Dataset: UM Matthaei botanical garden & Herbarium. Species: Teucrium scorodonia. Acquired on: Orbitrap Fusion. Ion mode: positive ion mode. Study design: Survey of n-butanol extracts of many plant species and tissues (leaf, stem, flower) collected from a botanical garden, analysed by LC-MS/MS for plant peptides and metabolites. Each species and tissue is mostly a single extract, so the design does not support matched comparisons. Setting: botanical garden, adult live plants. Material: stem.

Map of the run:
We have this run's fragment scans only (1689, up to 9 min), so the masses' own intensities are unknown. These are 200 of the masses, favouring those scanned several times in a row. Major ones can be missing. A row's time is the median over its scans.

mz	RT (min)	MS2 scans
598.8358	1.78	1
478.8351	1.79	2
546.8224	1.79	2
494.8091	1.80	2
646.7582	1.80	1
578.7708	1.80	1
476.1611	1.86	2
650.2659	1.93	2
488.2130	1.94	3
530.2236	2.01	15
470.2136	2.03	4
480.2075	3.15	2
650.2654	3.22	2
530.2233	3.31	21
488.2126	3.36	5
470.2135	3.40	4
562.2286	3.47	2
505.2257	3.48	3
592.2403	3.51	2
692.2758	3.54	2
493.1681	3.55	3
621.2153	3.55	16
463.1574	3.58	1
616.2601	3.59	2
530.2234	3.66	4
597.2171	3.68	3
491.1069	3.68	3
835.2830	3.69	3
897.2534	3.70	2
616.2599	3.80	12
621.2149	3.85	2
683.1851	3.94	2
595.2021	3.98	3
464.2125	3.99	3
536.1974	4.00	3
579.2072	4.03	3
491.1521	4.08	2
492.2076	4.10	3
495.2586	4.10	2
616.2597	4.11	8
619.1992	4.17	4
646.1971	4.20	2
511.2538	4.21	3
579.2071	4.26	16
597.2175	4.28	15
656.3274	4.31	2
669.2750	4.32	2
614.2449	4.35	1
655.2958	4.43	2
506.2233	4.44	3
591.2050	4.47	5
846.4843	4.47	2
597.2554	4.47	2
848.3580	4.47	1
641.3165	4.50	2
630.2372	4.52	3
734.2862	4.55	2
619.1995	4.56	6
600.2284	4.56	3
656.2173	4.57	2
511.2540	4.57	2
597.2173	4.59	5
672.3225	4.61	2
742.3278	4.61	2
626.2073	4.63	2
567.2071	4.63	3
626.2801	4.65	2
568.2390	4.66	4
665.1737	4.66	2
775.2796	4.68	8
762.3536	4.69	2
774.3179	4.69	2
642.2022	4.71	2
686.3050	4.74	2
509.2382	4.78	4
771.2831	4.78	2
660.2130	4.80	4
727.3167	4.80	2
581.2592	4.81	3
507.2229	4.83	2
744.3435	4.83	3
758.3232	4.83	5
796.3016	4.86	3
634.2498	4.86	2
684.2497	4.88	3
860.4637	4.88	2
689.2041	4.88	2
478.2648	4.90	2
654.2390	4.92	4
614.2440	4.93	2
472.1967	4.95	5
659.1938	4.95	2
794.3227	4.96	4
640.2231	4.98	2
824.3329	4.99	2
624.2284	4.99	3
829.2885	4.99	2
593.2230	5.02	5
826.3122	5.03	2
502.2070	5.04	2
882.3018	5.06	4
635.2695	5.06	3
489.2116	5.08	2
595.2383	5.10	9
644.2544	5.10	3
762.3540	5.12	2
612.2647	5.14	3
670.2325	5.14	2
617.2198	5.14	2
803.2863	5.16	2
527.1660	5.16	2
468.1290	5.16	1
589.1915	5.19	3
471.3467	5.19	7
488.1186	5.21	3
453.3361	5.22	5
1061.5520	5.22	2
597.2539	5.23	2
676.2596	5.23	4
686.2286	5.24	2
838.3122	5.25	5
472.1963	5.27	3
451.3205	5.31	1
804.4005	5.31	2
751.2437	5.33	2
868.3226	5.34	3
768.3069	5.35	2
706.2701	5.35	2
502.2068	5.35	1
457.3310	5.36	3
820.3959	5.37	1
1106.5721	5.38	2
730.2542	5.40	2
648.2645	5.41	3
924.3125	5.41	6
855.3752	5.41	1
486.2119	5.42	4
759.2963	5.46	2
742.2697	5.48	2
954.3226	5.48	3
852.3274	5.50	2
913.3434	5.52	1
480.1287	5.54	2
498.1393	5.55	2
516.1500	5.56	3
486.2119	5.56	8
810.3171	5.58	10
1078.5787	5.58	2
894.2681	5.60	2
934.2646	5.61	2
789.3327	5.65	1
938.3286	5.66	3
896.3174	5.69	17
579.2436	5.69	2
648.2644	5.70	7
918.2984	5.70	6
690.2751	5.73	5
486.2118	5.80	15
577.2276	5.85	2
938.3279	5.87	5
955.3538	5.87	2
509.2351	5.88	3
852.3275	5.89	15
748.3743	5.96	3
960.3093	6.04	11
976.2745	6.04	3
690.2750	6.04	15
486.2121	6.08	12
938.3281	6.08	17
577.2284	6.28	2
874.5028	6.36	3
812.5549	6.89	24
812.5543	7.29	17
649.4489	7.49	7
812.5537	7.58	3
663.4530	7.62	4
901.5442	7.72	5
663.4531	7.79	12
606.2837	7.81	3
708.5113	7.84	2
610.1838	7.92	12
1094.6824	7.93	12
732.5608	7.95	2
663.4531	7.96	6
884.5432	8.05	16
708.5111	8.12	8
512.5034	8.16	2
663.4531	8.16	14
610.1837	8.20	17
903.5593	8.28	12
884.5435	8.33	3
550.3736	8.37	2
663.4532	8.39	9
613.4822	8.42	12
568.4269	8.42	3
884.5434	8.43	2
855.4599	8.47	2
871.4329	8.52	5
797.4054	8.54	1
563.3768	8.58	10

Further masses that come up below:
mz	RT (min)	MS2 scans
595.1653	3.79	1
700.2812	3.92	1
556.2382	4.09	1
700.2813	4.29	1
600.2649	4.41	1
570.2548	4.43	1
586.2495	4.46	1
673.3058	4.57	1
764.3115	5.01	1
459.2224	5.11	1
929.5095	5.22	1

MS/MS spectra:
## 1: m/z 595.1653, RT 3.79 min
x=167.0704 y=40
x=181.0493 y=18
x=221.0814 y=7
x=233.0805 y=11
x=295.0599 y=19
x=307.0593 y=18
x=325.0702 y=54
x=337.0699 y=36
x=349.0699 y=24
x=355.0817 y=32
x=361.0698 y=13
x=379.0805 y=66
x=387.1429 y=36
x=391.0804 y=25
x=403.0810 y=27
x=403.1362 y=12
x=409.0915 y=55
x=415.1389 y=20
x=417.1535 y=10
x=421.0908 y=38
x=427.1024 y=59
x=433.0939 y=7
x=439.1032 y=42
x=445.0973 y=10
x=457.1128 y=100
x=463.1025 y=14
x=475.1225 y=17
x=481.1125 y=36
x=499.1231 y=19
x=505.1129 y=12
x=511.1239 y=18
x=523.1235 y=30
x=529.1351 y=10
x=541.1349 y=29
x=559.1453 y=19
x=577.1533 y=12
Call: Formula C27H30O15, ion [M+H]+. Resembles Vicenin 2 (O=c1cc(-c2ccc(O)cc2)oc2c(C3OC(CO)C(O)C(O)C3O)c(O)c(C3OC(CO)C(O)C(O)C3O)c(O)c12) but not peak for peak; possibly an isomer.
Fragment ions:
m/z 559.1453 C27H27O13+ loss of 2 H2O
m/z 541.1349 C27H25O12+ loss of 3 H2O
m/z 523.1235 C27H23O11+
m/z 511.1239 C26H23O11+
m/z 505.1129 C27H21O10+
m/z 499.1231 C25H23O11+
m/z 481.1125 C25H21O10+
m/z 463.1025 C25H19O9+
m/z 457.1128 C23H21O10+
m/z 445.0973 C18H21O13+
m/z 433.0939 C24H17O8+
m/z 427.1024 C22H19O9+
m/z 355.0817 C19H15O7+
m/z 337.0699 C19H13O6+
m/z 325.0702 C18H13O6+
m/z 307.0593 C18H11O5+
m/z 295.0599 C17H11O5+

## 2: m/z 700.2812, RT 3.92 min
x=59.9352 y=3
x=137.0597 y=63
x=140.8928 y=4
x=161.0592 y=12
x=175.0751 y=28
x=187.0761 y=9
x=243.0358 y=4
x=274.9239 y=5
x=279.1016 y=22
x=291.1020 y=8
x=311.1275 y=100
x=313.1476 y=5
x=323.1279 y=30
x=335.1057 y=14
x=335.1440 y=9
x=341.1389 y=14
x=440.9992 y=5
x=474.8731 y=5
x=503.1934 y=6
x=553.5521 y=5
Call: [M+NH4]+ of C32H42O16; a weak lead is COc1cc(C2Oc3c(OC)cc(C=CCOC4OC(CO)C(O)C(O)C4O)cc3C2CO)ccc1OC1OC(CO)C(O)C(O)C1O or something close to it. Confidence 0.53. Likely class: 2-arylbenzofuran flavonoids.
Fragment ions:
m/z 503.1934 C26H31O10+
m/z 341.1389 C20H21O5+
m/z 335.1440 C25H19O+
m/z 335.1057 C24H15O2+
m/z 323.1279 C20H19O4+
m/z 311.1275 C19H19O4+
m/z 291.1020 C19H15O3+
m/z 279.1016 C18H15O3+
m/z 243.0358 C6H11O10+
m/z 187.0761 C12H11O2+
m/z 175.0751 C11H11O2+
m/z 161.0592 C10H9O2+
m/z 137.0597 C8H9O2+

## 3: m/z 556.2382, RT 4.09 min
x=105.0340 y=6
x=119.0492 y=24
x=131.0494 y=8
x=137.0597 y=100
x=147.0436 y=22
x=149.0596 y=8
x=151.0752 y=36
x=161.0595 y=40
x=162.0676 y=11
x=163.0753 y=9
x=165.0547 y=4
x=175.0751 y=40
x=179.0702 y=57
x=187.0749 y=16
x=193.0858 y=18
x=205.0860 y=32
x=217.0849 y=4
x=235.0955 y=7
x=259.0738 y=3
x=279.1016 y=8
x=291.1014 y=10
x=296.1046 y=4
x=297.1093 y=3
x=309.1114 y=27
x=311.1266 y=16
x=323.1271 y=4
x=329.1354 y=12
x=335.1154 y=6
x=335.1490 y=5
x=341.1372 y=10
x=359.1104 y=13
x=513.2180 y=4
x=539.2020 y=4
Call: [M+NH4]+ of C26H34O12; a weak lead is COc1cc(C(OC2OC(CO)C(O)C(O)C2O)C(CO)Oc2ccc(C=CCO)cc2OC)ccc1O or something close to it. Confidence 0.53.
Fragment ions:
m/z 335.1490 C18H23O6+
m/z 291.1014 C19H15O3+
m/z 279.1016 C18H15O3+
m/z 235.0955 C13H15O4+
m/z 205.0860 C12H13O3+
m/z 193.0858 C11H13O3+
m/z 187.0749 C12H11O2+
m/z 179.0702 C10H11O3+
m/z 175.0751 C11H11O2+
m/z 163.0753 C10H11O2+
m/z 162.0676 C10H10O2+•
m/z 161.0595 C10H9O2+
m/z 151.0752 C9H11O2+
m/z 149.0596 C9H9O2+
m/z 147.0436 C9H7O2+
m/z 137.0597 C8H9O2+
m/z 131.0494 C9H7O+
m/z 119.0492 C8H7O+
m/z 105.0340 C7H5O+

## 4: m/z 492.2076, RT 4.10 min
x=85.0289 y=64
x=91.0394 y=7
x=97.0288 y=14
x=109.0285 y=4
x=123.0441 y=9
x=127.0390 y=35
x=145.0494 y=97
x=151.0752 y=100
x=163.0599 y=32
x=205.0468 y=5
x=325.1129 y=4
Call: Likely C=CCc1ccc(OC2OC(COC3OC(CO)C(O)C(O)C3O)C(O)C(O)C2O)c(O)c1 or a close isomer (C21H30O12, [M+NH4]+). Confidence 0.82.
Fragment ions:
m/z 325.1129 C12H21O10+
m/z 163.0599 C6H11O5+
m/z 151.0752 C9H11O2+
m/z 145.0494 C6H9O4+
m/z 127.0390 C6H7O3+
m/z 123.0441 C7H7O2+
m/z 109.0285 C6H5O2+
m/z 97.0288 C5H5O2+
m/z 91.0394 C3H7O3+
m/z 85.0289 C4H5O2+

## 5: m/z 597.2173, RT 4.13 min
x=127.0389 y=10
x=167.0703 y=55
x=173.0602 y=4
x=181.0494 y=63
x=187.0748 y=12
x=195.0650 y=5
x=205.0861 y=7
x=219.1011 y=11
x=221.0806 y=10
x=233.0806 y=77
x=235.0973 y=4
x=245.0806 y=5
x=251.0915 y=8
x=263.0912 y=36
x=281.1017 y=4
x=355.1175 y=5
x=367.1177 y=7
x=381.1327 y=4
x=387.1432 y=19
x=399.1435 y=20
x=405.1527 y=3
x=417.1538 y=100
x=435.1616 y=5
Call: [M+H]+ of C28H36O14; a weak lead is COc1cc(C(=O)C2COC(c3cc(OC)c(OC4OC(CO)C(O)C(O)C4O)c(OC)c3)C2CO)cc(OC)c1O or something close to it. Confidence 0.52.
Fragment ions:
m/z 417.1538 C22H25O8+
m/z 399.1435 C22H23O7+
m/z 387.1432 C21H23O7+
m/z 355.1175 C20H19O6+
m/z 281.1017 C14H17O6+
m/z 263.0912 C14H15O5+
m/z 251.0915 C13H15O5+
m/z 245.0806 C14H13O4+
m/z 233.0806 C13H13O4+
m/z 221.0806 C12H13O4+
m/z 219.1011 C13H15O3+
m/z 205.0861 C12H13O3+
m/z 195.0650 C10H11O4+
m/z 187.0748 C12H11O2+
m/z 181.0494 C9H9O4+
m/z 167.0703 C9H11O3+
m/z 127.0389 C6H7O3+

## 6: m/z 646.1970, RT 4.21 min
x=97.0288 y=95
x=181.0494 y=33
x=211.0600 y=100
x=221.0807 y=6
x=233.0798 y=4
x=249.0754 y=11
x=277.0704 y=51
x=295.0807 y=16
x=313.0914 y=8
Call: [M+NH4]+ of C27H32O17; a weak lead is COc1cc(C(=O)OCC2(O)COC(OC3C(Oc4ccc(O)c(C(=O)O)c4)OC(CO)C(O)C3O)C2O)cc(OC)c1O or something close to it. Confidence 0.52. Likely class: Tannins.
Ranked candidates for C27H32O17 [M+NH4]+:
COc1cc(C(=O)OCC2(O)COC(OC3C(Oc4ccc(O)c(C(=O)O)c4)OC(CO)C(O)C3O)C2O)cc(OC)c1O 0.36
something else 0.64
Fragment ions:
m/z 313.0914 C14H17O8+
m/z 295.0807 C14H15O7+
m/z 277.0704 C14H13O6+
m/z 249.0754 C13H13O5+
m/z 221.0807 C12H13O4+
m/z 211.0600 C10H11O5+
m/z 181.0494 C9H9O4+
m/z 97.0288 C5H5O2+

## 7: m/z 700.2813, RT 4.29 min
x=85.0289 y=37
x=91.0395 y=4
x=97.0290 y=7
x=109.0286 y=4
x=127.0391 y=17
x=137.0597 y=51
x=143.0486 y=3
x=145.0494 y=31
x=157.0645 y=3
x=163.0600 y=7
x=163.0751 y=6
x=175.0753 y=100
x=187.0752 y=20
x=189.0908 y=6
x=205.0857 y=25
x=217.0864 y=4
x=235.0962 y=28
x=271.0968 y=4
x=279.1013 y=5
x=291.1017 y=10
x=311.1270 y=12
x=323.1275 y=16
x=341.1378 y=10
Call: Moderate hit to Pinoresinol diglucoside, OC1C(CO)OC(Oc2ccc(C3OCC4C(c5ccc(OC6OC(CO)C(O)C(O)C6O)c(OC)c5)OCC34)cc2OC)C(O)C1O; C32H42O16 as [M+NH4]+. The formula is firmer than the structure.
Fragment ions:
m/z 341.1378 C20H21O5+
m/z 323.1275 C20H19O4+
m/z 311.1270 C19H19O4+
m/z 291.1017 C19H15O3+
m/z 271.0968 C16H15O4+
m/z 235.0962 C13H15O4+
m/z 217.0864 C13H13O3+
m/z 205.0857 C12H13O3+
m/z 189.0908 C12H13O2+
m/z 187.0752 C12H11O2+
m/z 175.0753 C11H11O2+
m/z 143.0486 C10H7O+
m/z 137.0597 C8H9O2+
m/z 85.0289 C4H5O2+

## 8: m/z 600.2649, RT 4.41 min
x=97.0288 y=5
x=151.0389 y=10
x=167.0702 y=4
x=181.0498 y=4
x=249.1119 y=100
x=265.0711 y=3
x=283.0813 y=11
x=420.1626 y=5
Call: [M+NH4]+ of C28H38O13; a weak lead is Lyoniresinol 9'-glucoside, COc1cc(C2c3c(cc(OC)c(O)c3OC)CC(CO)C2COC2OC(CO)C(O)C(O)C2O)cc(OC)c1O or something close to it. Confidence 0.52.
Ranked candidates for C28H38O13 [M+NH4]+:
Lyoniresinol 9'-glucoside, COc1cc(C2c3c(cc(OC)c(O)c3OC)CC(CO)C2COC2OC(CO)C(O)C(O)C2O)cc(OC)c1O 0.19
something else 0.81
Fragment ions:
m/z 283.0813 C13H15O7+
m/z 249.1119 C14H17O4+
m/z 167.0702 C9H11O3+
m/z 151.0389 C8H7O3+
m/z 97.0288 C5H5O2+

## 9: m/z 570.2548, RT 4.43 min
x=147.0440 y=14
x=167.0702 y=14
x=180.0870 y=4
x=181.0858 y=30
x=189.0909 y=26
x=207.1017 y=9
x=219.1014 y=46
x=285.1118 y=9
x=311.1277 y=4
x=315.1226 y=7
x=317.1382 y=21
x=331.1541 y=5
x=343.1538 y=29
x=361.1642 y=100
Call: [M+NH4]+ of C27H36O12; a weak lead is COc1cc(C2Oc3c(OC)cc(CCCO)cc3C2COC2OC(CO)C(O)C(O)C2O)cc(OC)c1O or something close to it. Confidence 0.52.
Fragment ions:
m/z 361.1642 C20H25O6+
m/z 343.1538 C20H23O5+
m/z 331.1541 C19H23O5+
m/z 317.1382 C18H21O5+
m/z 315.1226 C18H19O5+
m/z 285.1118 C17H17O4+
m/z 219.1014 C13H15O3+
m/z 207.1017 C12H15O3+
m/z 189.0909 C12H13O2+
m/z 181.0858 C10H13O3+
m/z 167.0702 C9H11O3+
m/z 147.0440 C9H7O2+

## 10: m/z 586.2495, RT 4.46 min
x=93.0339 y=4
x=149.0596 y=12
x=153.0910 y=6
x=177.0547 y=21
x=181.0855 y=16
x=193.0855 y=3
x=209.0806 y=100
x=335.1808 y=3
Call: [M+NH4]+ of C27H36O13; a weak lead is Citrusin B, COc1cc(C(O)C(CO)Oc2c(OC)cc(C=CCO)cc2OC)ccc1OC1OC(CO)C(O)C(O)C1O or something close to it. Confidence 0.52.
Ranked candidates for C27H36O13 [M+NH4]+:
Citrusin B, COc1cc(C(O)C(CO)Oc2c(OC)cc(C=CCO)cc2OC)ccc1OC1OC(CO)C(O)C(O)C1O 0.30
Guaiacylglycerol beta-sinapyl ether 7-O-glucoside, COc1cc(C(OC2OC(CO)C(O)C(O)C2O)C(CO)Oc2c(OC)cc(C=CCO)cc2OC)ccc1O 0.11
COc1cc(C(O)C(CO)Oc2c(OC)cc(C=CCOC3OC(CO)C(O)C(O)C3O)cc2OC)ccc1O 0.03
something else 0.56
Fragment ions:
m/z 209.0806 C11H13O4+
m/z 181.0855 C10H13O3+
m/z 177.0547 C10H9O3+
m/z 153.0910 C9H13O2+
m/z 149.0596 C9H9O2+
m/z 93.0339 C6H5O+

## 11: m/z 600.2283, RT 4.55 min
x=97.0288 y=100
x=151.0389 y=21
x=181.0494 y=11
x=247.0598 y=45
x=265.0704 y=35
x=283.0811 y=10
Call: [M+NH4]+ of C27H34O14; a weak lead is COc1cc(C(=O)OCC2(O)COC(OC3C(OCCc4ccc(O)cc4)OC(CO)C(O)C3O)C2O)ccc1O or something close to it. Confidence 0.52. Likely class: Tannins.
Ranked candidates for C27H34O14 [M+NH4]+:
COc1cc(C(=O)OCC2(O)COC(OC3C(OCCc4ccc(O)cc4)OC(CO)C(O)C3O)C2O)ccc1O 0.34
COc1cc(C(=O)OCC2(O)COC(OCC3OC(OCCc4ccc(O)cc4)C(O)C(O)C3O)C2O)ccc1O (in silico) 0.06
something else 0.60
Fragment ions:
m/z 283.0811 C13H15O7+
m/z 265.0704 C13H13O6+
m/z 247.0598 C13H11O5+
m/z 181.0494 C9H9O4+
m/z 151.0389 C8H7O3+
m/z 97.0288 C5H5O2+

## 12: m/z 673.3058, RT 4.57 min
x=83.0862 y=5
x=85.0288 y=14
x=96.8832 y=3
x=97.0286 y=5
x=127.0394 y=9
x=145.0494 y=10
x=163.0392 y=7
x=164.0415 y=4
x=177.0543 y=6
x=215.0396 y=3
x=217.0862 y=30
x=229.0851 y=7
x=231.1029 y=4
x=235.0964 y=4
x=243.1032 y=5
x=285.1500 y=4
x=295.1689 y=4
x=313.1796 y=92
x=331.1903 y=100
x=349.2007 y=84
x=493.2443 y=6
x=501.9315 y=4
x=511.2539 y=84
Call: [M+H]+ of C32H48O15; a weak lead is CC(O)Cc1cc2c(c(O)c1OC1OC(CO)C(O)C(O)C1OC1OC(CO)C(O)C(O)C1O)C1(C)CCC(O)C(C)(C)C1CC2=O or something close to it. Confidence 0.51.
Ranked candidates for C32H48O15 [M+H]+:
CC(O)Cc1cc2c(c(O)c1OC1OC(CO)C(O)C(O)C1OC1OC(CO)C(O)C(O)C1O)C1(C)CCC(O)C(C)(C)C1CC2=O 0.31
CC(O)Cc1cc2c(c(O)c1OC1OC(CO)C(O)C(O)C1O)C1(C)CCC(OC3OC(CO)C(O)C(O)C3O)C(C)(C)C1CC2=O 0.16
something else 0.53
Fragment ions:
m/z 511.2539 C26H39O10+
m/z 493.2443 C26H37O9+
m/z 349.2007 C20H29O5+
m/z 331.1903 C20H27O4+
m/z 313.1796 C20H25O3+
m/z 295.1689 C20H23O2+
m/z 235.0964 C13H15O4+
m/z 229.0851 C14H13O3+
m/z 217.0862 C13H13O3+
m/z 177.0543 C10H9O3+
m/z 163.0392 C9H7O3+
m/z 145.0494 C6H9O4+
m/z 127.0394 C6H7O3+
m/z 97.0286 C5H5O2+
m/z 85.0288 C4H5O2+
m/z 83.0862 C6H11+

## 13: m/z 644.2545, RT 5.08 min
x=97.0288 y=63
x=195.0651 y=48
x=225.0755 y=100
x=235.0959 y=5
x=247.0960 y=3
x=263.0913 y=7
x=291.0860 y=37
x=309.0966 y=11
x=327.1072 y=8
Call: [M+NH4]+ of C29H38O15; a weak lead is COc1cc(C(=O)OCC2(O)COC(OCC3OC(OCCc4ccc(O)cc4)C(O)C(O)C3O)C2O)cc(OC)c1OC or something close to it. Confidence 0.52.
Ranked candidates for C29H38O15 [M+NH4]+:
COc1cc(C(=O)OCC2(O)COC(OCC3OC(OCCc4ccc(O)cc4)C(O)C(O)C3O)C2O)cc(OC)c1OC 0.24
something else 0.76
Fragment ions:
m/z 327.1072 C15H19O8+
m/z 309.0966 C15H17O7+
m/z 291.0860 C15H15O6+
m/z 263.0913 C14H15O5+
m/z 235.0959 C13H15O4+
m/z 225.0755 C11H13O5+
m/z 195.0651 C10H11O4+
m/z 97.0288 C5H5O2+

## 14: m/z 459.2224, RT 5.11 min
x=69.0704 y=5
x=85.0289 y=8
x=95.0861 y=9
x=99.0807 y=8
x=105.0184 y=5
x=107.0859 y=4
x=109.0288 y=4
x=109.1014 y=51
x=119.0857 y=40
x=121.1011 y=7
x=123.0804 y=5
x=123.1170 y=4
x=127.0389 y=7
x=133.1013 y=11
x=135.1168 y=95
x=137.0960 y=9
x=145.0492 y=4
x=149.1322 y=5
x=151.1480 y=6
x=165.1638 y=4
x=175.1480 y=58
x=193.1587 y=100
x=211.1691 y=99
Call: [M+H]+ of C22H34O10; a weak lead is CC1=CC(=O)CC(C)(C)C1CCC(C)OC1OC(COC(=O)CC(=O)O)C(O)C(O)C1O or something close to it. Confidence 0.70.
Fragment ions:
m/z 211.1691 C13H23O2+
m/z 193.1587 C13H21O+
m/z 175.1480 C13H19+
m/z 151.1480 C11H19+
m/z 149.1322 C11H17+
m/z 145.0492 C6H9O4+
m/z 137.0960 C9H13O+
m/z 135.1168 C10H15+
m/z 133.1013 C10H13+
m/z 127.0389 C6H7O3+
m/z 123.0804 C8H11O+
m/z 121.1011 C9H13+
m/z 119.0857 C9H11+
m/z 109.1014 C8H13+
m/z 107.0859 C8H11+
m/z 105.0184 C3H5O4+
m/z 99.0807 C6H11O+
m/z 95.0861 C7H11+
m/z 85.0289 C4H5O2+
m/z 69.0704 C5H9+

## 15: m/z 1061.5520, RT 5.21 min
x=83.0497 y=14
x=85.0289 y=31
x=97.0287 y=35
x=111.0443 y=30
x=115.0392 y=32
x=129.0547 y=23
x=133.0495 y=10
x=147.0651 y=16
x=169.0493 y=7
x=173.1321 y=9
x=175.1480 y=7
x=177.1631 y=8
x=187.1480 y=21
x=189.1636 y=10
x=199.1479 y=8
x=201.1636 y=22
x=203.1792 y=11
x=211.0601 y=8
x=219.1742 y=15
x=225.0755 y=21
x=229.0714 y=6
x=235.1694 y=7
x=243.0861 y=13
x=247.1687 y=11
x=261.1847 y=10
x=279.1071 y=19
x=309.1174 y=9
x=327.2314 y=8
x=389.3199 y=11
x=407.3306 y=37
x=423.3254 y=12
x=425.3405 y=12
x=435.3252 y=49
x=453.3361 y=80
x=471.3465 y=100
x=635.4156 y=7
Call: [M+H]+ of C52H84O22; a weak lead is CC1OC(OC2C(OC(=O)C34CCC(C)(C)CC3C3=CCC5C6(C)CC(O)C(OC7OC(CO)C(O)C(O)C7OC7OCC(O)C(O)C7O)C(C)(CO)C6CCC5(C)C3(C)CC4)OCC(O)C2O)C(O)C(O)C1O or something close to it. Confidence 0.52.
Fragment ions:
m/z 635.4156 C36H59O9+
m/z 471.3465 C30H47O4+
m/z 453.3361 C30H45O3+
m/z 435.3252 C30H43O2+
m/z 425.3405 C29H45O2+
m/z 423.3254 C29H43O2+
m/z 407.3306 C29H43O+
m/z 389.3199 C29H41+
m/z 327.2314 C22H31O2+
m/z 309.1174 C12H21O9+
m/z 279.1071 C11H19O8+
m/z 261.1847 C17H25O2+
m/z 247.1687 C16H23O2+
m/z 243.0861 C11H15O6+
m/z 235.1694 C15H23O2+
m/z 229.0714 C10H13O6+
m/z 225.0755 C11H13O5+
m/z 219.1742 C15H23O+
m/z 211.0601 C10H11O5+
m/z 203.1792 C15H23+
m/z 201.1636 C15H21+
m/z 199.1479 C15H19+
m/z 189.1636 C14H21+
m/z 187.1480 C14H19+
m/z 177.1631 C13H21+
m/z 175.1480 C13H19+
m/z 173.1321 C13H17+
m/z 169.0493 C8H9O4+
m/z 147.0651 C6H11O4+
m/z 133.0495 C5H9O4+
m/z 129.0547 C6H9O3+
m/z 115.0392 C5H7O3+
m/z 111.0443 C6H7O2+
m/z 97.0287 C5H5O2+
m/z 85.0289 C4H5O2+
m/z 83.0497 C5H7O+

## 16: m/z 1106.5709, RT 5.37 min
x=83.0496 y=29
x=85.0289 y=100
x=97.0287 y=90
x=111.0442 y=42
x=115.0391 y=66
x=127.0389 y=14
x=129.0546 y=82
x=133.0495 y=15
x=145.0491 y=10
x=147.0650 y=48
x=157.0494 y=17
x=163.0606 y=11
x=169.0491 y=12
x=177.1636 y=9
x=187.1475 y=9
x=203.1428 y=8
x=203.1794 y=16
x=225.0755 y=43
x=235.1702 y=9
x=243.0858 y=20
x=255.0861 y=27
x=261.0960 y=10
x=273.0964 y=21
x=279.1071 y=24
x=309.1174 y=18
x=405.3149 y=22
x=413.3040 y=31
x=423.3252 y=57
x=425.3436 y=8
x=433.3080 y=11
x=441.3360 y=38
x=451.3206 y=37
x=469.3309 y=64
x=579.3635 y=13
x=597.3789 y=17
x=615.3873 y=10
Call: [M+NH4]+ of C53H84O23; a weak lead is CC1OC(OC2C(OC3CCC4(C)C(CCC5(C)C4CC=C4C6CC(C)(C(=O)O)CCC6(C(=O)OC6OC(COC7OC(CO)C(O)C(O)C7O)C(O)C(O)C6O)CCC45C)C3(C)C)OCC(O)C2O)C(O)C(O)C1O or something close to it. Confidence 0.50.
Fragment ions:
m/z 615.3873 C36H55O8+
m/z 469.3309 C30H45O4+
m/z 451.3206 C30H43O3+
m/z 441.3360 C29H45O3+
m/z 425.3436 C29H45O2+
m/z 423.3252 C29H43O2+
m/z 413.3040 C27H41O3+
m/z 405.3149 C29H41O+
m/z 309.1174 C12H21O9+
m/z 279.1071 C11H19O8+
m/z 273.0964 C12H17O7+
m/z 261.0960 C11H17O7+
m/z 255.0861 C12H15O6+
m/z 243.0858 C11H15O6+
m/z 235.1702 C15H23O2+
m/z 225.0755 C11H13O5+
m/z 203.1794 C15H23+
m/z 203.1428 C14H19O+
m/z 187.1475 C14H19+
m/z 177.1636 C13H21+
m/z 169.0491 C8H9O4+
m/z 163.0606 C6H11O5+
m/z 157.0494 C7H9O4+
m/z 147.0650 C6H11O4+
m/z 145.0491 C6H9O4+
m/z 133.0495 C5H9O4+
m/z 129.0546 C6H9O3+
m/z 127.0389 C6H7O3+
m/z 115.0391 C5H7O3+
m/z 111.0442 C6H7O2+
m/z 97.0287 C5H5O2+
m/z 85.0289 C4H5O2+
m/z 83.0496 C5H7O+

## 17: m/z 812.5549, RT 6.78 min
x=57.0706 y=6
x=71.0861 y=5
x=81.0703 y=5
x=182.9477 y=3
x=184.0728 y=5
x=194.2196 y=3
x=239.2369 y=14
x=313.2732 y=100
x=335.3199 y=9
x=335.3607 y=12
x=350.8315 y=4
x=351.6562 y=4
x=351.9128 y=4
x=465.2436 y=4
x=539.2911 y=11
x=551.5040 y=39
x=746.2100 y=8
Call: SQDG 16:0_16:0, C41H78O12S, [M+NH4]+; sulfoquinovosyldiacylglycerol by its class-specific fragments. Branching and the place of the chain on the backbone are not determined.
Fragment ions:
m/z 551.5040 C35H67O4+
m/z 539.2911 C25H47O10S+
m/z 313.2732 C19H37O3+
m/z 239.2369 C16H31O+
m/z 81.0703 C6H9+
m/z 71.0861 C5H11+
m/z 57.0706 C4H9+

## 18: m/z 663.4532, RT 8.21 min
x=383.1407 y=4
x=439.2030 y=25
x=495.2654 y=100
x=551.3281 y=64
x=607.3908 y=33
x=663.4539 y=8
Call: Putatively Tris(2,4-di-tert-butylphenyl)phosphate (C42H63O4P, [M+H]+): CC(C)(C)c1ccc(OP(=O)(Oc2ccc(C(C)(C)C)cc2C(C)(C)C)Oc2ccc(C(C)(C)C)cc2C(C)(C)C)c(C(C)(C)C)c1 No standard was run, so an isomer is possible.
Fragment ions:
m/z 663.4539 C42H64O4P+ (precursor)
m/z 607.3908 C38H56O4P+ loss of C4H8
m/z 551.3281 C34H48O4P+
m/z 495.2654 C30H40O4P+
m/z 439.2030 C26H32O4P+
m/z 383.1407 C22H24O4P+

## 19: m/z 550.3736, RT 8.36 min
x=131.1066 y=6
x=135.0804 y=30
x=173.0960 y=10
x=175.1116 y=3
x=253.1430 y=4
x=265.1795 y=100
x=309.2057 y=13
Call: Tentatively CCCCOCCOCC(O)COc1ccc(C(C)(C)c2ccc(OCC(O)COCCCC)cc2)cc1 (C31H48O7, [M+NH4]+). Confidence 0.65.
Ranked candidates for C31H48O7 [M+NH4]+:
CCCCOCCOCC(O)COc1ccc(C(C)(C)c2ccc(OCC(O)COCCCC)cc2)cc1 0.65
CC(C)COCCOCC(O)COc1ccc(C(C)(C)c2ccc(OCC(O)COCC(C)C)cc2)cc1 (in silico) 0.03
something else 0.32
Fragment ions:
m/z 309.2057 C18H29O4+
m/z 265.1795 C16H25O3+
m/z 173.0960 C12H13O+
m/z 135.0804 C9H11O+
m/z 131.1066 C7H15O2+

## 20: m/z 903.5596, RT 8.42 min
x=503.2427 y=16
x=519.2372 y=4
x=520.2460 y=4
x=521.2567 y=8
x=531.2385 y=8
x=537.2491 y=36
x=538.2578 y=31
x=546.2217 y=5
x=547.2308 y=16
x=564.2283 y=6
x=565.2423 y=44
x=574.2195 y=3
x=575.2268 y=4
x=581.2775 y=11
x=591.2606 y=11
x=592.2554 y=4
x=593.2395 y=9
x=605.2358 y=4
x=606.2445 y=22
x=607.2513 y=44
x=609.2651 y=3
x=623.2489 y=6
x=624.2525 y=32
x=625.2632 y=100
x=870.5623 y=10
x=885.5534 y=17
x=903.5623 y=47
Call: [M+H]+ of C55H74N4O7; a weak lead is C=Cc1c(C)c2cc3nc(c4c5nc(cc6[nH]c(cc1[nH]2)c(C)c6CC)C(C)=C5C(=O)OC4(O)C(=O)OC)C(CCC(=O)OCC=C(C)CCCC(C)CCCC(C)CCCC(C)C)C3C or something close to it. Confidence 0.61.
Fragment ions:
m/z 903.5623 C55H75N4O7+ (precursor)
m/z 885.5534 C55H73N4O6+ loss of H2O
m/z 625.2632 C35H37N4O7+
m/z 623.2489 C35H35N4O7+
m/z 593.2395 C34H33N4O6+
m/z 591.2606 C35H35N4O5+
m/z 581.2775 C34H37N4O5+
m/z 565.2423 C33H33N4O5+
m/z 547.2308 C30H33N3O7+•
m/z 546.2217 C30H32N3O7+
m/z 537.2491 C32H33N4O4+

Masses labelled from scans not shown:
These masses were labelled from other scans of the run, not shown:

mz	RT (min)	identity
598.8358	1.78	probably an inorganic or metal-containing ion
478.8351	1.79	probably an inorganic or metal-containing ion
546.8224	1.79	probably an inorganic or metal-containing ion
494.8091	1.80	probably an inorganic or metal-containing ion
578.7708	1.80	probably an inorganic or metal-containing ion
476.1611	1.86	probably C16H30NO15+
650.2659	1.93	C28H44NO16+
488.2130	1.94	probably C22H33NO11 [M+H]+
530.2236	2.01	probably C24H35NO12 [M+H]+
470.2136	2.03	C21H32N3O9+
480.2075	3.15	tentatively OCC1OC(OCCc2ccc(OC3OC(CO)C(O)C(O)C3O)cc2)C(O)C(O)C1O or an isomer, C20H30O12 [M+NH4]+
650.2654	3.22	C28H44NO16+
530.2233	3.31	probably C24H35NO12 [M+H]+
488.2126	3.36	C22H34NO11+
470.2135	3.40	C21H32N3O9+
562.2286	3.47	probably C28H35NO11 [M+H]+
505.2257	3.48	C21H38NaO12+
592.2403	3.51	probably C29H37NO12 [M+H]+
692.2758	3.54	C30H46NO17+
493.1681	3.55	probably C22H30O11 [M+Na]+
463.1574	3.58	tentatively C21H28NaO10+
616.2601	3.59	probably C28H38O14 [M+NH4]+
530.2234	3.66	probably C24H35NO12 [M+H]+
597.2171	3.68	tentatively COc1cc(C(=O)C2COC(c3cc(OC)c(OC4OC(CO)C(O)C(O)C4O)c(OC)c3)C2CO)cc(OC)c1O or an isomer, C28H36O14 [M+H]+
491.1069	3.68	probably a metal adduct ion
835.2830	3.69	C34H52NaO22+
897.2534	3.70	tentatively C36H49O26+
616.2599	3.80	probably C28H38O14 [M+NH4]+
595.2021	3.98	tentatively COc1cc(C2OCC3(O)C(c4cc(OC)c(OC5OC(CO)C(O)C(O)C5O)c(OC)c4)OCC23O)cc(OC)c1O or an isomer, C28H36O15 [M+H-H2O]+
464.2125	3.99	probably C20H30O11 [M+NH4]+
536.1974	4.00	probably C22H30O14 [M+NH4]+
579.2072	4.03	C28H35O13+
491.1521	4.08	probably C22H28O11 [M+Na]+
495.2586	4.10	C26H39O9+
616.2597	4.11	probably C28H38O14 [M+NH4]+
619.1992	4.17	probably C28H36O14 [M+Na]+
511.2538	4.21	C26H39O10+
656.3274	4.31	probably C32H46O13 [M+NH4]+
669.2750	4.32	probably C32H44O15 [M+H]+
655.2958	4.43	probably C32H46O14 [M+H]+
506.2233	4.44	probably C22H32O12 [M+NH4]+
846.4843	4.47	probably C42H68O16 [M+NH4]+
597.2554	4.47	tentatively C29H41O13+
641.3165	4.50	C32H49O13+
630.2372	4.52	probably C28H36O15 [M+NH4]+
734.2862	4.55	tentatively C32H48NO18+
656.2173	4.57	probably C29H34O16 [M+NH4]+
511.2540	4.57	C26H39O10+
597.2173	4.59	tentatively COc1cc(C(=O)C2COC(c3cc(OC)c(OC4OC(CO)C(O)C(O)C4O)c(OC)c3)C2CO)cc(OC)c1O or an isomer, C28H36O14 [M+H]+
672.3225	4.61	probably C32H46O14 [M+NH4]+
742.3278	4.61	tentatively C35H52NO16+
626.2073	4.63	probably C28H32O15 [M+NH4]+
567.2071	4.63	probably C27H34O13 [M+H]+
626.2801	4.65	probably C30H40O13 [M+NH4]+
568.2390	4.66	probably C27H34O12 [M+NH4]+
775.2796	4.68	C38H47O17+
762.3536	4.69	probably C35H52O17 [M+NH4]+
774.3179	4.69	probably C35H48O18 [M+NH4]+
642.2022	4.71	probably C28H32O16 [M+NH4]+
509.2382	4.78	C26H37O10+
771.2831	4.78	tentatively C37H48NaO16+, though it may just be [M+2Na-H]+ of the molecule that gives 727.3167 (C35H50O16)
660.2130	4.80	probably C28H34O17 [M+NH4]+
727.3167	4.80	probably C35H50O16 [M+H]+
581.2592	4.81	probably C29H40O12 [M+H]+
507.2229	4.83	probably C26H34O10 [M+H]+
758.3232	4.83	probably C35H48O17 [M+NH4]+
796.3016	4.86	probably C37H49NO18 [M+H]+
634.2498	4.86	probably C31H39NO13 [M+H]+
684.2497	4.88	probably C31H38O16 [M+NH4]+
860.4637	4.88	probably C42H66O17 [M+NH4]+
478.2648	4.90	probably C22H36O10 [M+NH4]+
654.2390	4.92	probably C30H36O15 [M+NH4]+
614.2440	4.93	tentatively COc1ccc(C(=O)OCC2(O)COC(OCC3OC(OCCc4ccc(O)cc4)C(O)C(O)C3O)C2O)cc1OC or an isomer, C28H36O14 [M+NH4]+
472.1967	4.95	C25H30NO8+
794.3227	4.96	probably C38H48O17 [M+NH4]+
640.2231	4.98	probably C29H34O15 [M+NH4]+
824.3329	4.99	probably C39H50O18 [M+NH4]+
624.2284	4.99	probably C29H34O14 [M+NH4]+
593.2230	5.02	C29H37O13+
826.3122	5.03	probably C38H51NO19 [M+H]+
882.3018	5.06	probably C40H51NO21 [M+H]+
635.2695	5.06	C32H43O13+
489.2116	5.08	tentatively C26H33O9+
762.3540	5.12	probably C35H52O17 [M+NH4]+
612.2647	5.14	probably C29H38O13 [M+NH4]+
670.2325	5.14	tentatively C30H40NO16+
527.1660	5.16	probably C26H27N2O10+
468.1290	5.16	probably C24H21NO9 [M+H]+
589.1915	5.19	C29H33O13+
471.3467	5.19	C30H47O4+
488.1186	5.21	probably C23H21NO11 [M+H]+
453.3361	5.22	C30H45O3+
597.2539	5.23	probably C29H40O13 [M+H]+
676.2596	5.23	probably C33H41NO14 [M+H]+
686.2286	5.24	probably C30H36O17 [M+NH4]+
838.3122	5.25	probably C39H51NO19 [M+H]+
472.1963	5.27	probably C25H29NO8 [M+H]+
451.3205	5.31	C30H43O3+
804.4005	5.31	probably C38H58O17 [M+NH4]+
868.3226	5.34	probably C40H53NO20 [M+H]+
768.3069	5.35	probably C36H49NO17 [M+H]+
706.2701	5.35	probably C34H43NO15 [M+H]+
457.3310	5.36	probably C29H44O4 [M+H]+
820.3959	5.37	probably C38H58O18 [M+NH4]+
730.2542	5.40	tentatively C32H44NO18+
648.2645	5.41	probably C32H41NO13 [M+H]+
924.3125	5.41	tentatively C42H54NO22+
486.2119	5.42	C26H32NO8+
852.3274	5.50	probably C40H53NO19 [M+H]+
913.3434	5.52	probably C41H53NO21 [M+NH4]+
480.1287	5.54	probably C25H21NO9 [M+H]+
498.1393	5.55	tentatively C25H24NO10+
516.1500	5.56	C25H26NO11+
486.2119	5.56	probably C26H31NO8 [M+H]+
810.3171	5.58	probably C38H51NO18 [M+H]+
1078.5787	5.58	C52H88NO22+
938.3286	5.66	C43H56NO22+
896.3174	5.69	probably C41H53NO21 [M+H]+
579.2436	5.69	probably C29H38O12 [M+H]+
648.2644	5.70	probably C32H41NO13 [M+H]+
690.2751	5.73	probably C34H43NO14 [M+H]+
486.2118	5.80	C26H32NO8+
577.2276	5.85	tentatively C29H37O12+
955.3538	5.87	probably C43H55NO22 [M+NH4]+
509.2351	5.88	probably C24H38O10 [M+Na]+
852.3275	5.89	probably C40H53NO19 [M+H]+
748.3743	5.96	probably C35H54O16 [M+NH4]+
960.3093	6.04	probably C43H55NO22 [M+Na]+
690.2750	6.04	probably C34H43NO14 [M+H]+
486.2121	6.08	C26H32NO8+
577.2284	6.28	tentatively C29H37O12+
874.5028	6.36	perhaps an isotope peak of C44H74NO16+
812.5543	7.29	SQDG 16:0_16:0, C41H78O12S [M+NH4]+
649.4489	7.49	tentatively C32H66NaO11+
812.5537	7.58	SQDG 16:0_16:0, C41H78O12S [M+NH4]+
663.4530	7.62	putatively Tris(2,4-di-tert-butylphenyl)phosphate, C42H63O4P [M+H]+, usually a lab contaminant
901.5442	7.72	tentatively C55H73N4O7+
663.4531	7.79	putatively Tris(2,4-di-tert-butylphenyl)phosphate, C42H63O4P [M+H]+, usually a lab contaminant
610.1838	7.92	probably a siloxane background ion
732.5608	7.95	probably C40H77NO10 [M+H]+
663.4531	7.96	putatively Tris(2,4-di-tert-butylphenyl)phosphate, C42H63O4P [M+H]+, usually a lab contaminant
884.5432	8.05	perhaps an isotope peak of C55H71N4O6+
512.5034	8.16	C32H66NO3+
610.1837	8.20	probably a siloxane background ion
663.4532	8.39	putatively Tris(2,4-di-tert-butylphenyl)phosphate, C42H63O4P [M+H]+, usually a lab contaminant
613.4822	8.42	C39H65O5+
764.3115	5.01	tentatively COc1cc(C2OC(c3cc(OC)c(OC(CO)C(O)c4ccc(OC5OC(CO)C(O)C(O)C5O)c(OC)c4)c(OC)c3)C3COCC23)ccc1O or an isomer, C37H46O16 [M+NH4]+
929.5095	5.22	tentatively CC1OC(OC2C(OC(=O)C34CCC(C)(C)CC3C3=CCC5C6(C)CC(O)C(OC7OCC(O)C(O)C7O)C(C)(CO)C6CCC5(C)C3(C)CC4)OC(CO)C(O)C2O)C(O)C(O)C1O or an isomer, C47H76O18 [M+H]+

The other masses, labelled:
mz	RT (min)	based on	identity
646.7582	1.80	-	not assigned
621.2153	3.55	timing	probably [M+Na]+ of the molecule that gives 616.2601 (C28H38O14)
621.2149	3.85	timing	probably [M+Na]+ of the molecule that gives 616.2599 (C28H38O14)
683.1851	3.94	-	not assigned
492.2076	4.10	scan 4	likely C=CCc1ccc(OC2OC(COC3OC(CO)C(O)C(O)C3O)C(O)C(O)C2O)c(O)c1 or an isomer, C21H30O12 [M+NH4]+
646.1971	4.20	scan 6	tentatively COc1cc(C(=O)OCC2(O)COC(OC3C(Oc4ccc(O)c(C(=O)O)c4)OC(CO)C(O)C3O)C2O)cc(OC)c1O or an isomer, C27H32O17 [M+NH4]+
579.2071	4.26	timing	probably [M+H-H2O]+ of the molecule that gives 597.2175 (C28H36O14)
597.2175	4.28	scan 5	tentatively COc1cc(C(=O)C2COC(c3cc(OC)c(OC4OC(CO)C(O)C(O)C4O)c(OC)c3)C2CO)cc(OC)c1O or an isomer, C28H36O14 [M+H]+
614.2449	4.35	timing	probably [M+NH4]+ of the molecule that gives 597.2175 (C28H36O14)
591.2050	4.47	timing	probably [M+Na]+ of the molecule that gives 586.2495 (tentatively Citrusin B or an isomer)
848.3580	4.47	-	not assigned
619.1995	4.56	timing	probably [M+Na]+ of the molecule that gives 597.2173 (C28H36O14)
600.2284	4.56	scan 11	tentatively COc1cc(C(=O)OCC2(O)COC(OC3C(OCCc4ccc(O)cc4)OC(CO)C(O)C3O)C2O)ccc1O or an isomer, C27H34O14 [M+NH4]+
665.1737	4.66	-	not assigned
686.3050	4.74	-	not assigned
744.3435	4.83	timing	probably [M+NH4]+ of the molecule that gives 727.3167 (C35H50O16)
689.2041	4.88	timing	probably [M+Na]+ of the molecule that gives 684.2497 (C31H38O16)
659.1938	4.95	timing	probably [M+Na]+ of the molecule that gives 654.2390 (C30H36O15)
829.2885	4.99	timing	probably [M+Na]+ of the molecule that gives 824.3329 (C39H50O18)
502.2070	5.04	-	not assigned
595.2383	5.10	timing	probably [M+H]+ of the molecule that gives 612.2647 (C29H38O13)
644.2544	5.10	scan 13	tentatively COc1cc(C(=O)OCC2(O)COC(OCC3OC(OCCc4ccc(O)cc4)C(O)C(O)C3O)C2O)cc(OC)c1OC or an isomer, C29H38O15 [M+NH4]+
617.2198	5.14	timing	probably [M+Na]+ of the molecule that gives 612.2647 (C29H38O13)
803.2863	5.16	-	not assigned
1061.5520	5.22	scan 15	tentatively CC1OC(OC2C(OC(=O)C34CCC(C)(C)CC3C3=CCC5C6(C)CC(O)C(OC7OC(CO)C(O)C(O)C7OC7OCC(O)C(O)C7O)C(C)(CO)C6CCC5(C)C3(C)CC4)OCC(O)C2O)C(O)C(O)C1O or an isomer, C52H84O22 [M+H]+
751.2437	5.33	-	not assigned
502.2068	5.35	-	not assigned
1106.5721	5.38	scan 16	tentatively CC1OC(OC2C(OC3CCC4(C)C(CCC5(C)C4CC=C4C6CC(C)(C(=O)O)CCC6(C(=O)OC6OC(COC7OC(CO)C(O)C(O)C7O)C(O)C(O)C6O)CCC45C)C3(C)C)OCC(O)C2O)C(O)C(O)C1O or an isomer, C53H84O23 [M+NH4]+
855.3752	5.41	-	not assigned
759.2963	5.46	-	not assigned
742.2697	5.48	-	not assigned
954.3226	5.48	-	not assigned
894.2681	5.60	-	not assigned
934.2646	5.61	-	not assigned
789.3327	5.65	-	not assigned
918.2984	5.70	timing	probably [M+Na]+ of the molecule that gives 896.3174 (C41H53NO21)
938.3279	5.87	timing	probably [M+H]+ of the molecule that gives 955.3538 (C43H55NO22)
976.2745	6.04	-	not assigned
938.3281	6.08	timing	probably [M+H]+ of the molecule that gives 960.3093 (C43H55NO22)
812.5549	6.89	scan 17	SQDG 16:0_16:0, C41H78O12S [M+NH4]+
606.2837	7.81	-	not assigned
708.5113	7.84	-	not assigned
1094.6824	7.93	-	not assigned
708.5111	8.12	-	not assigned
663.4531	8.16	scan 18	putatively Tris(2,4-di-tert-butylphenyl)phosphate, C42H63O4P [M+H]+, usually a lab contaminant
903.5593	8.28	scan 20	tentatively C=Cc1c(C)c2cc3nc(c4c5nc(cc6[nH]c(cc1[nH]2)c(C)c6CC)C(C)=C5C(=O)OC4(O)C(=O)OC)C(CCC(=O)OCC=C(C)CCCC(C)CCCC(C)CCCC(C)C)C3C or an isomer, C55H74N4O7 [M+H]+
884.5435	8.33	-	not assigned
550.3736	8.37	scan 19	tentatively CCCCOCCOCC(O)COc1ccc(C(C)(C)c2ccc(OCC(O)COCCCC)cc2)cc1, C31H48O7 [M+NH4]+, usually a lab contaminant
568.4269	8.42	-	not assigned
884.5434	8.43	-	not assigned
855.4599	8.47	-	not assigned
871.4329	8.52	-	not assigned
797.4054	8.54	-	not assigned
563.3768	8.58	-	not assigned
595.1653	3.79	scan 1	tentatively Vicenin 2 or an isomer, C27H30O15 [M+H]+
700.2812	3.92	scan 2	tentatively COc1cc(C2Oc3c(OC)cc(C=CCOC4OC(CO)C(O)C(O)C4O)cc3C2CO)ccc1OC1OC(CO)C(O)C(O)C1O or an isomer, C32H42O16 [M+NH4]+
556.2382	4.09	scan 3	tentatively COc1cc(C(OC2OC(CO)C(O)C(O)C2O)C(CO)Oc2ccc(C=CCO)cc2OC)ccc1O or an isomer, C26H34O12 [M+NH4]+
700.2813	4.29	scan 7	tentatively Pinoresinol diglucoside or an isomer, C32H42O16 [M+NH4]+
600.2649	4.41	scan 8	tentatively Lyoniresinol 9'-glucoside or an isomer, C28H38O13 [M+NH4]+
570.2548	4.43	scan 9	tentatively COc1cc(C2Oc3c(OC)cc(CCCO)cc3C2COC2OC(CO)C(O)C(O)C2O)cc(OC)c1O or an isomer, C27H36O12 [M+NH4]+
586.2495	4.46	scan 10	tentatively Citrusin B or an isomer, C27H36O13 [M+NH4]+
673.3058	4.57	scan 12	tentatively CC(O)Cc1cc2c(c(O)c1OC1OC(CO)C(O)C(O)C1OC1OC(CO)C(O)C(O)C1O)C1(C)CCC(O)C(C)(C)C1CC2=O or an isomer, C32H48O15 [M+H]+
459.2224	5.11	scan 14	tentatively CC1=CC(=O)CC(C)(C)C1CCC(C)OC1OC(COC(=O)CC(=O)O)C(O)C(O)C1O or an isomer, C22H34O10 [M+H]+

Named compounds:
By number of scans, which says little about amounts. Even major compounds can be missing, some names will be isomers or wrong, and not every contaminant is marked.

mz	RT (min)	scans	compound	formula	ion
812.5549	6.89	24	SQDG 16:0_16:0	C41H78O12S	[M+NH4]+
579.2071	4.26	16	tentatively COc1cc(C(=O)C2COC(c3cc(OC)c(OC4OC(CO)C(O)C(O)C4O)c(OC)c3)C2CO)cc(OC)c1O or an isomer	C28H36O14	probably [M+H-H2O]+
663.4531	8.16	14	putatively Tris(2,4-di-tert-butylphenyl)phosphate, usually a lab contaminant	C42H63O4P	[M+H]+
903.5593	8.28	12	tentatively C=Cc1c(C)c2cc3nc(c4c5nc(cc6[nH]c(cc1[nH]2)c(C)c6CC)C(C)=C5C(=O)OC4(O)C(=O)OC)C(CCC(=O)OCC=C(C)CCCC(C)CCCC(C)CCCC(C)C)C3C or an isomer	C55H74N4O7	[M+H]+
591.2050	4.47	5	tentatively Citrusin B or an isomer	C27H36O13	probably [M+Na]+
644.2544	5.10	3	tentatively COc1cc(C(=O)OCC2(O)COC(OCC3OC(OCCc4ccc(O)cc4)C(O)C(O)C3O)C2O)cc(OC)c1OC or an isomer	C29H38O15	[M+NH4]+
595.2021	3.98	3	tentatively COc1cc(C2OCC3(O)C(c4cc(OC)c(OC5OC(CO)C(O)C(O)C5O)c(OC)c4)OCC23O)cc(OC)c1O or an isomer	C28H36O15	[M+H-H2O]+
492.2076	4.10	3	likely C=CCc1ccc(OC2OC(COC3OC(CO)C(O)C(O)C3O)C(O)C(O)C2O)c(O)c1 or an isomer	C21H30O12	[M+NH4]+
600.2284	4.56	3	tentatively COc1cc(C(=O)OCC2(O)COC(OC3C(OCCc4ccc(O)cc4)OC(CO)C(O)C3O)C2O)ccc1O or an isomer	C27H34O14	[M+NH4]+
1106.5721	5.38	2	tentatively CC1OC(OC2C(OC3CCC4(C)C(CCC5(C)C4CC=C4C6CC(C)(C(=O)O)CCC6(C(=O)OC6OC(COC7OC(CO)C(O)C(O)C7O)C(O)C(O)C6O)CCC45C)C3(C)C)OCC(O)C2O)C(O)C(O)C1O or an isomer	C53H84O23	[M+NH4]+
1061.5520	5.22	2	tentatively CC1OC(OC2C(OC(=O)C34CCC(C)(C)CC3C3=CCC5C6(C)CC(O)C(OC7OC(CO)C(O)C(O)C7OC7OCC(O)C(O)C7O)C(C)(CO)C6CCC5(C)C3(C)CC4)OCC(O)C2O)C(O)C(O)C1O or an isomer	C52H84O22	[M+H]+
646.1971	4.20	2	tentatively COc1cc(C(=O)OCC2(O)COC(OC3C(Oc4ccc(O)c(C(=O)O)c4)OC(CO)C(O)C3O)C2O)cc(OC)c1O or an isomer	C27H32O17	[M+NH4]+
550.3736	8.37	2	tentatively CCCCOCCOCC(O)COc1ccc(C(C)(C)c2ccc(OCC(O)COCCCC)cc2)cc1, usually a lab contaminant	C31H48O7	[M+NH4]+
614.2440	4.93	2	tentatively COc1ccc(C(=O)OCC2(O)COC(OCC3OC(OCCc4ccc(O)cc4)C(O)C(O)C3O)C2O)cc1OC or an isomer	C28H36O14	[M+NH4]+
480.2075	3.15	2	tentatively OCC1OC(OCCc2ccc(OC3OC(CO)C(O)C(O)C3O)cc2)C(O)C(O)C1O or an isomer	C20H30O12	[M+NH4]+
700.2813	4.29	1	tentatively Pinoresinol diglucoside or an isomer	C32H42O16	[M+NH4]+
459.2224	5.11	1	tentatively CC1=CC(=O)CC(C)(C)C1CCC(C)OC1OC(COC(=O)CC(=O)O)C(O)C(O)C1O or an isomer	C22H34O10	[M+H]+
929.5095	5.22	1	tentatively CC1OC(OC2C(OC(=O)C34CCC(C)(C)CC3C3=CCC5C6(C)CC(O)C(OC7OCC(O)C(O)C7O)C(C)(CO)C6CCC5(C)C3(C)CC4)OC(CO)C(O)C2O)C(O)C(O)C1O or an isomer	C47H76O18	[M+H]+
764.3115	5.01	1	tentatively COc1cc(C2OC(c3cc(OC)c(OC(CO)C(O)c4ccc(OC5OC(CO)C(O)C(O)C5O)c(OC)c4)c(OC)c3)C3COCC23)ccc1O or an isomer	C37H46O16	[M+NH4]+
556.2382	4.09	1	tentatively COc1cc(C(OC2OC(CO)C(O)C(O)C2O)C(CO)Oc2ccc(C=CCO)cc2OC)ccc1O or an isomer	C26H34O12	[M+NH4]+
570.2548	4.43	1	tentatively COc1cc(C2Oc3c(OC)cc(CCCO)cc3C2COC2OC(CO)C(O)C(O)C2O)cc(OC)c1O or an isomer	C27H36O12	[M+NH4]+
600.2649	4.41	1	tentatively Lyoniresinol 9'-glucoside or an isomer	C28H38O13	[M+NH4]+
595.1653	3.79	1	tentatively Vicenin 2 or an isomer	C27H30O15	[M+H]+
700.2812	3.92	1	tentatively COc1cc(C2Oc3c(OC)cc(C=CCOC4OC(CO)C(O)C(O)C4O)cc3C2CO)ccc1OC1OC(CO)C(O)C(O)C1O or an isomer	C32H42O16	[M+NH4]+
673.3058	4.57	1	tentatively CC(O)Cc1cc2c(c(O)c1OC1OC(CO)C(O)C(O)C1OC1OC(CO)C(O)C(O)C1O)C1(C)CCC(O)C(C)(C)C1CC2=O or an isomer	C32H48O15	[M+H]+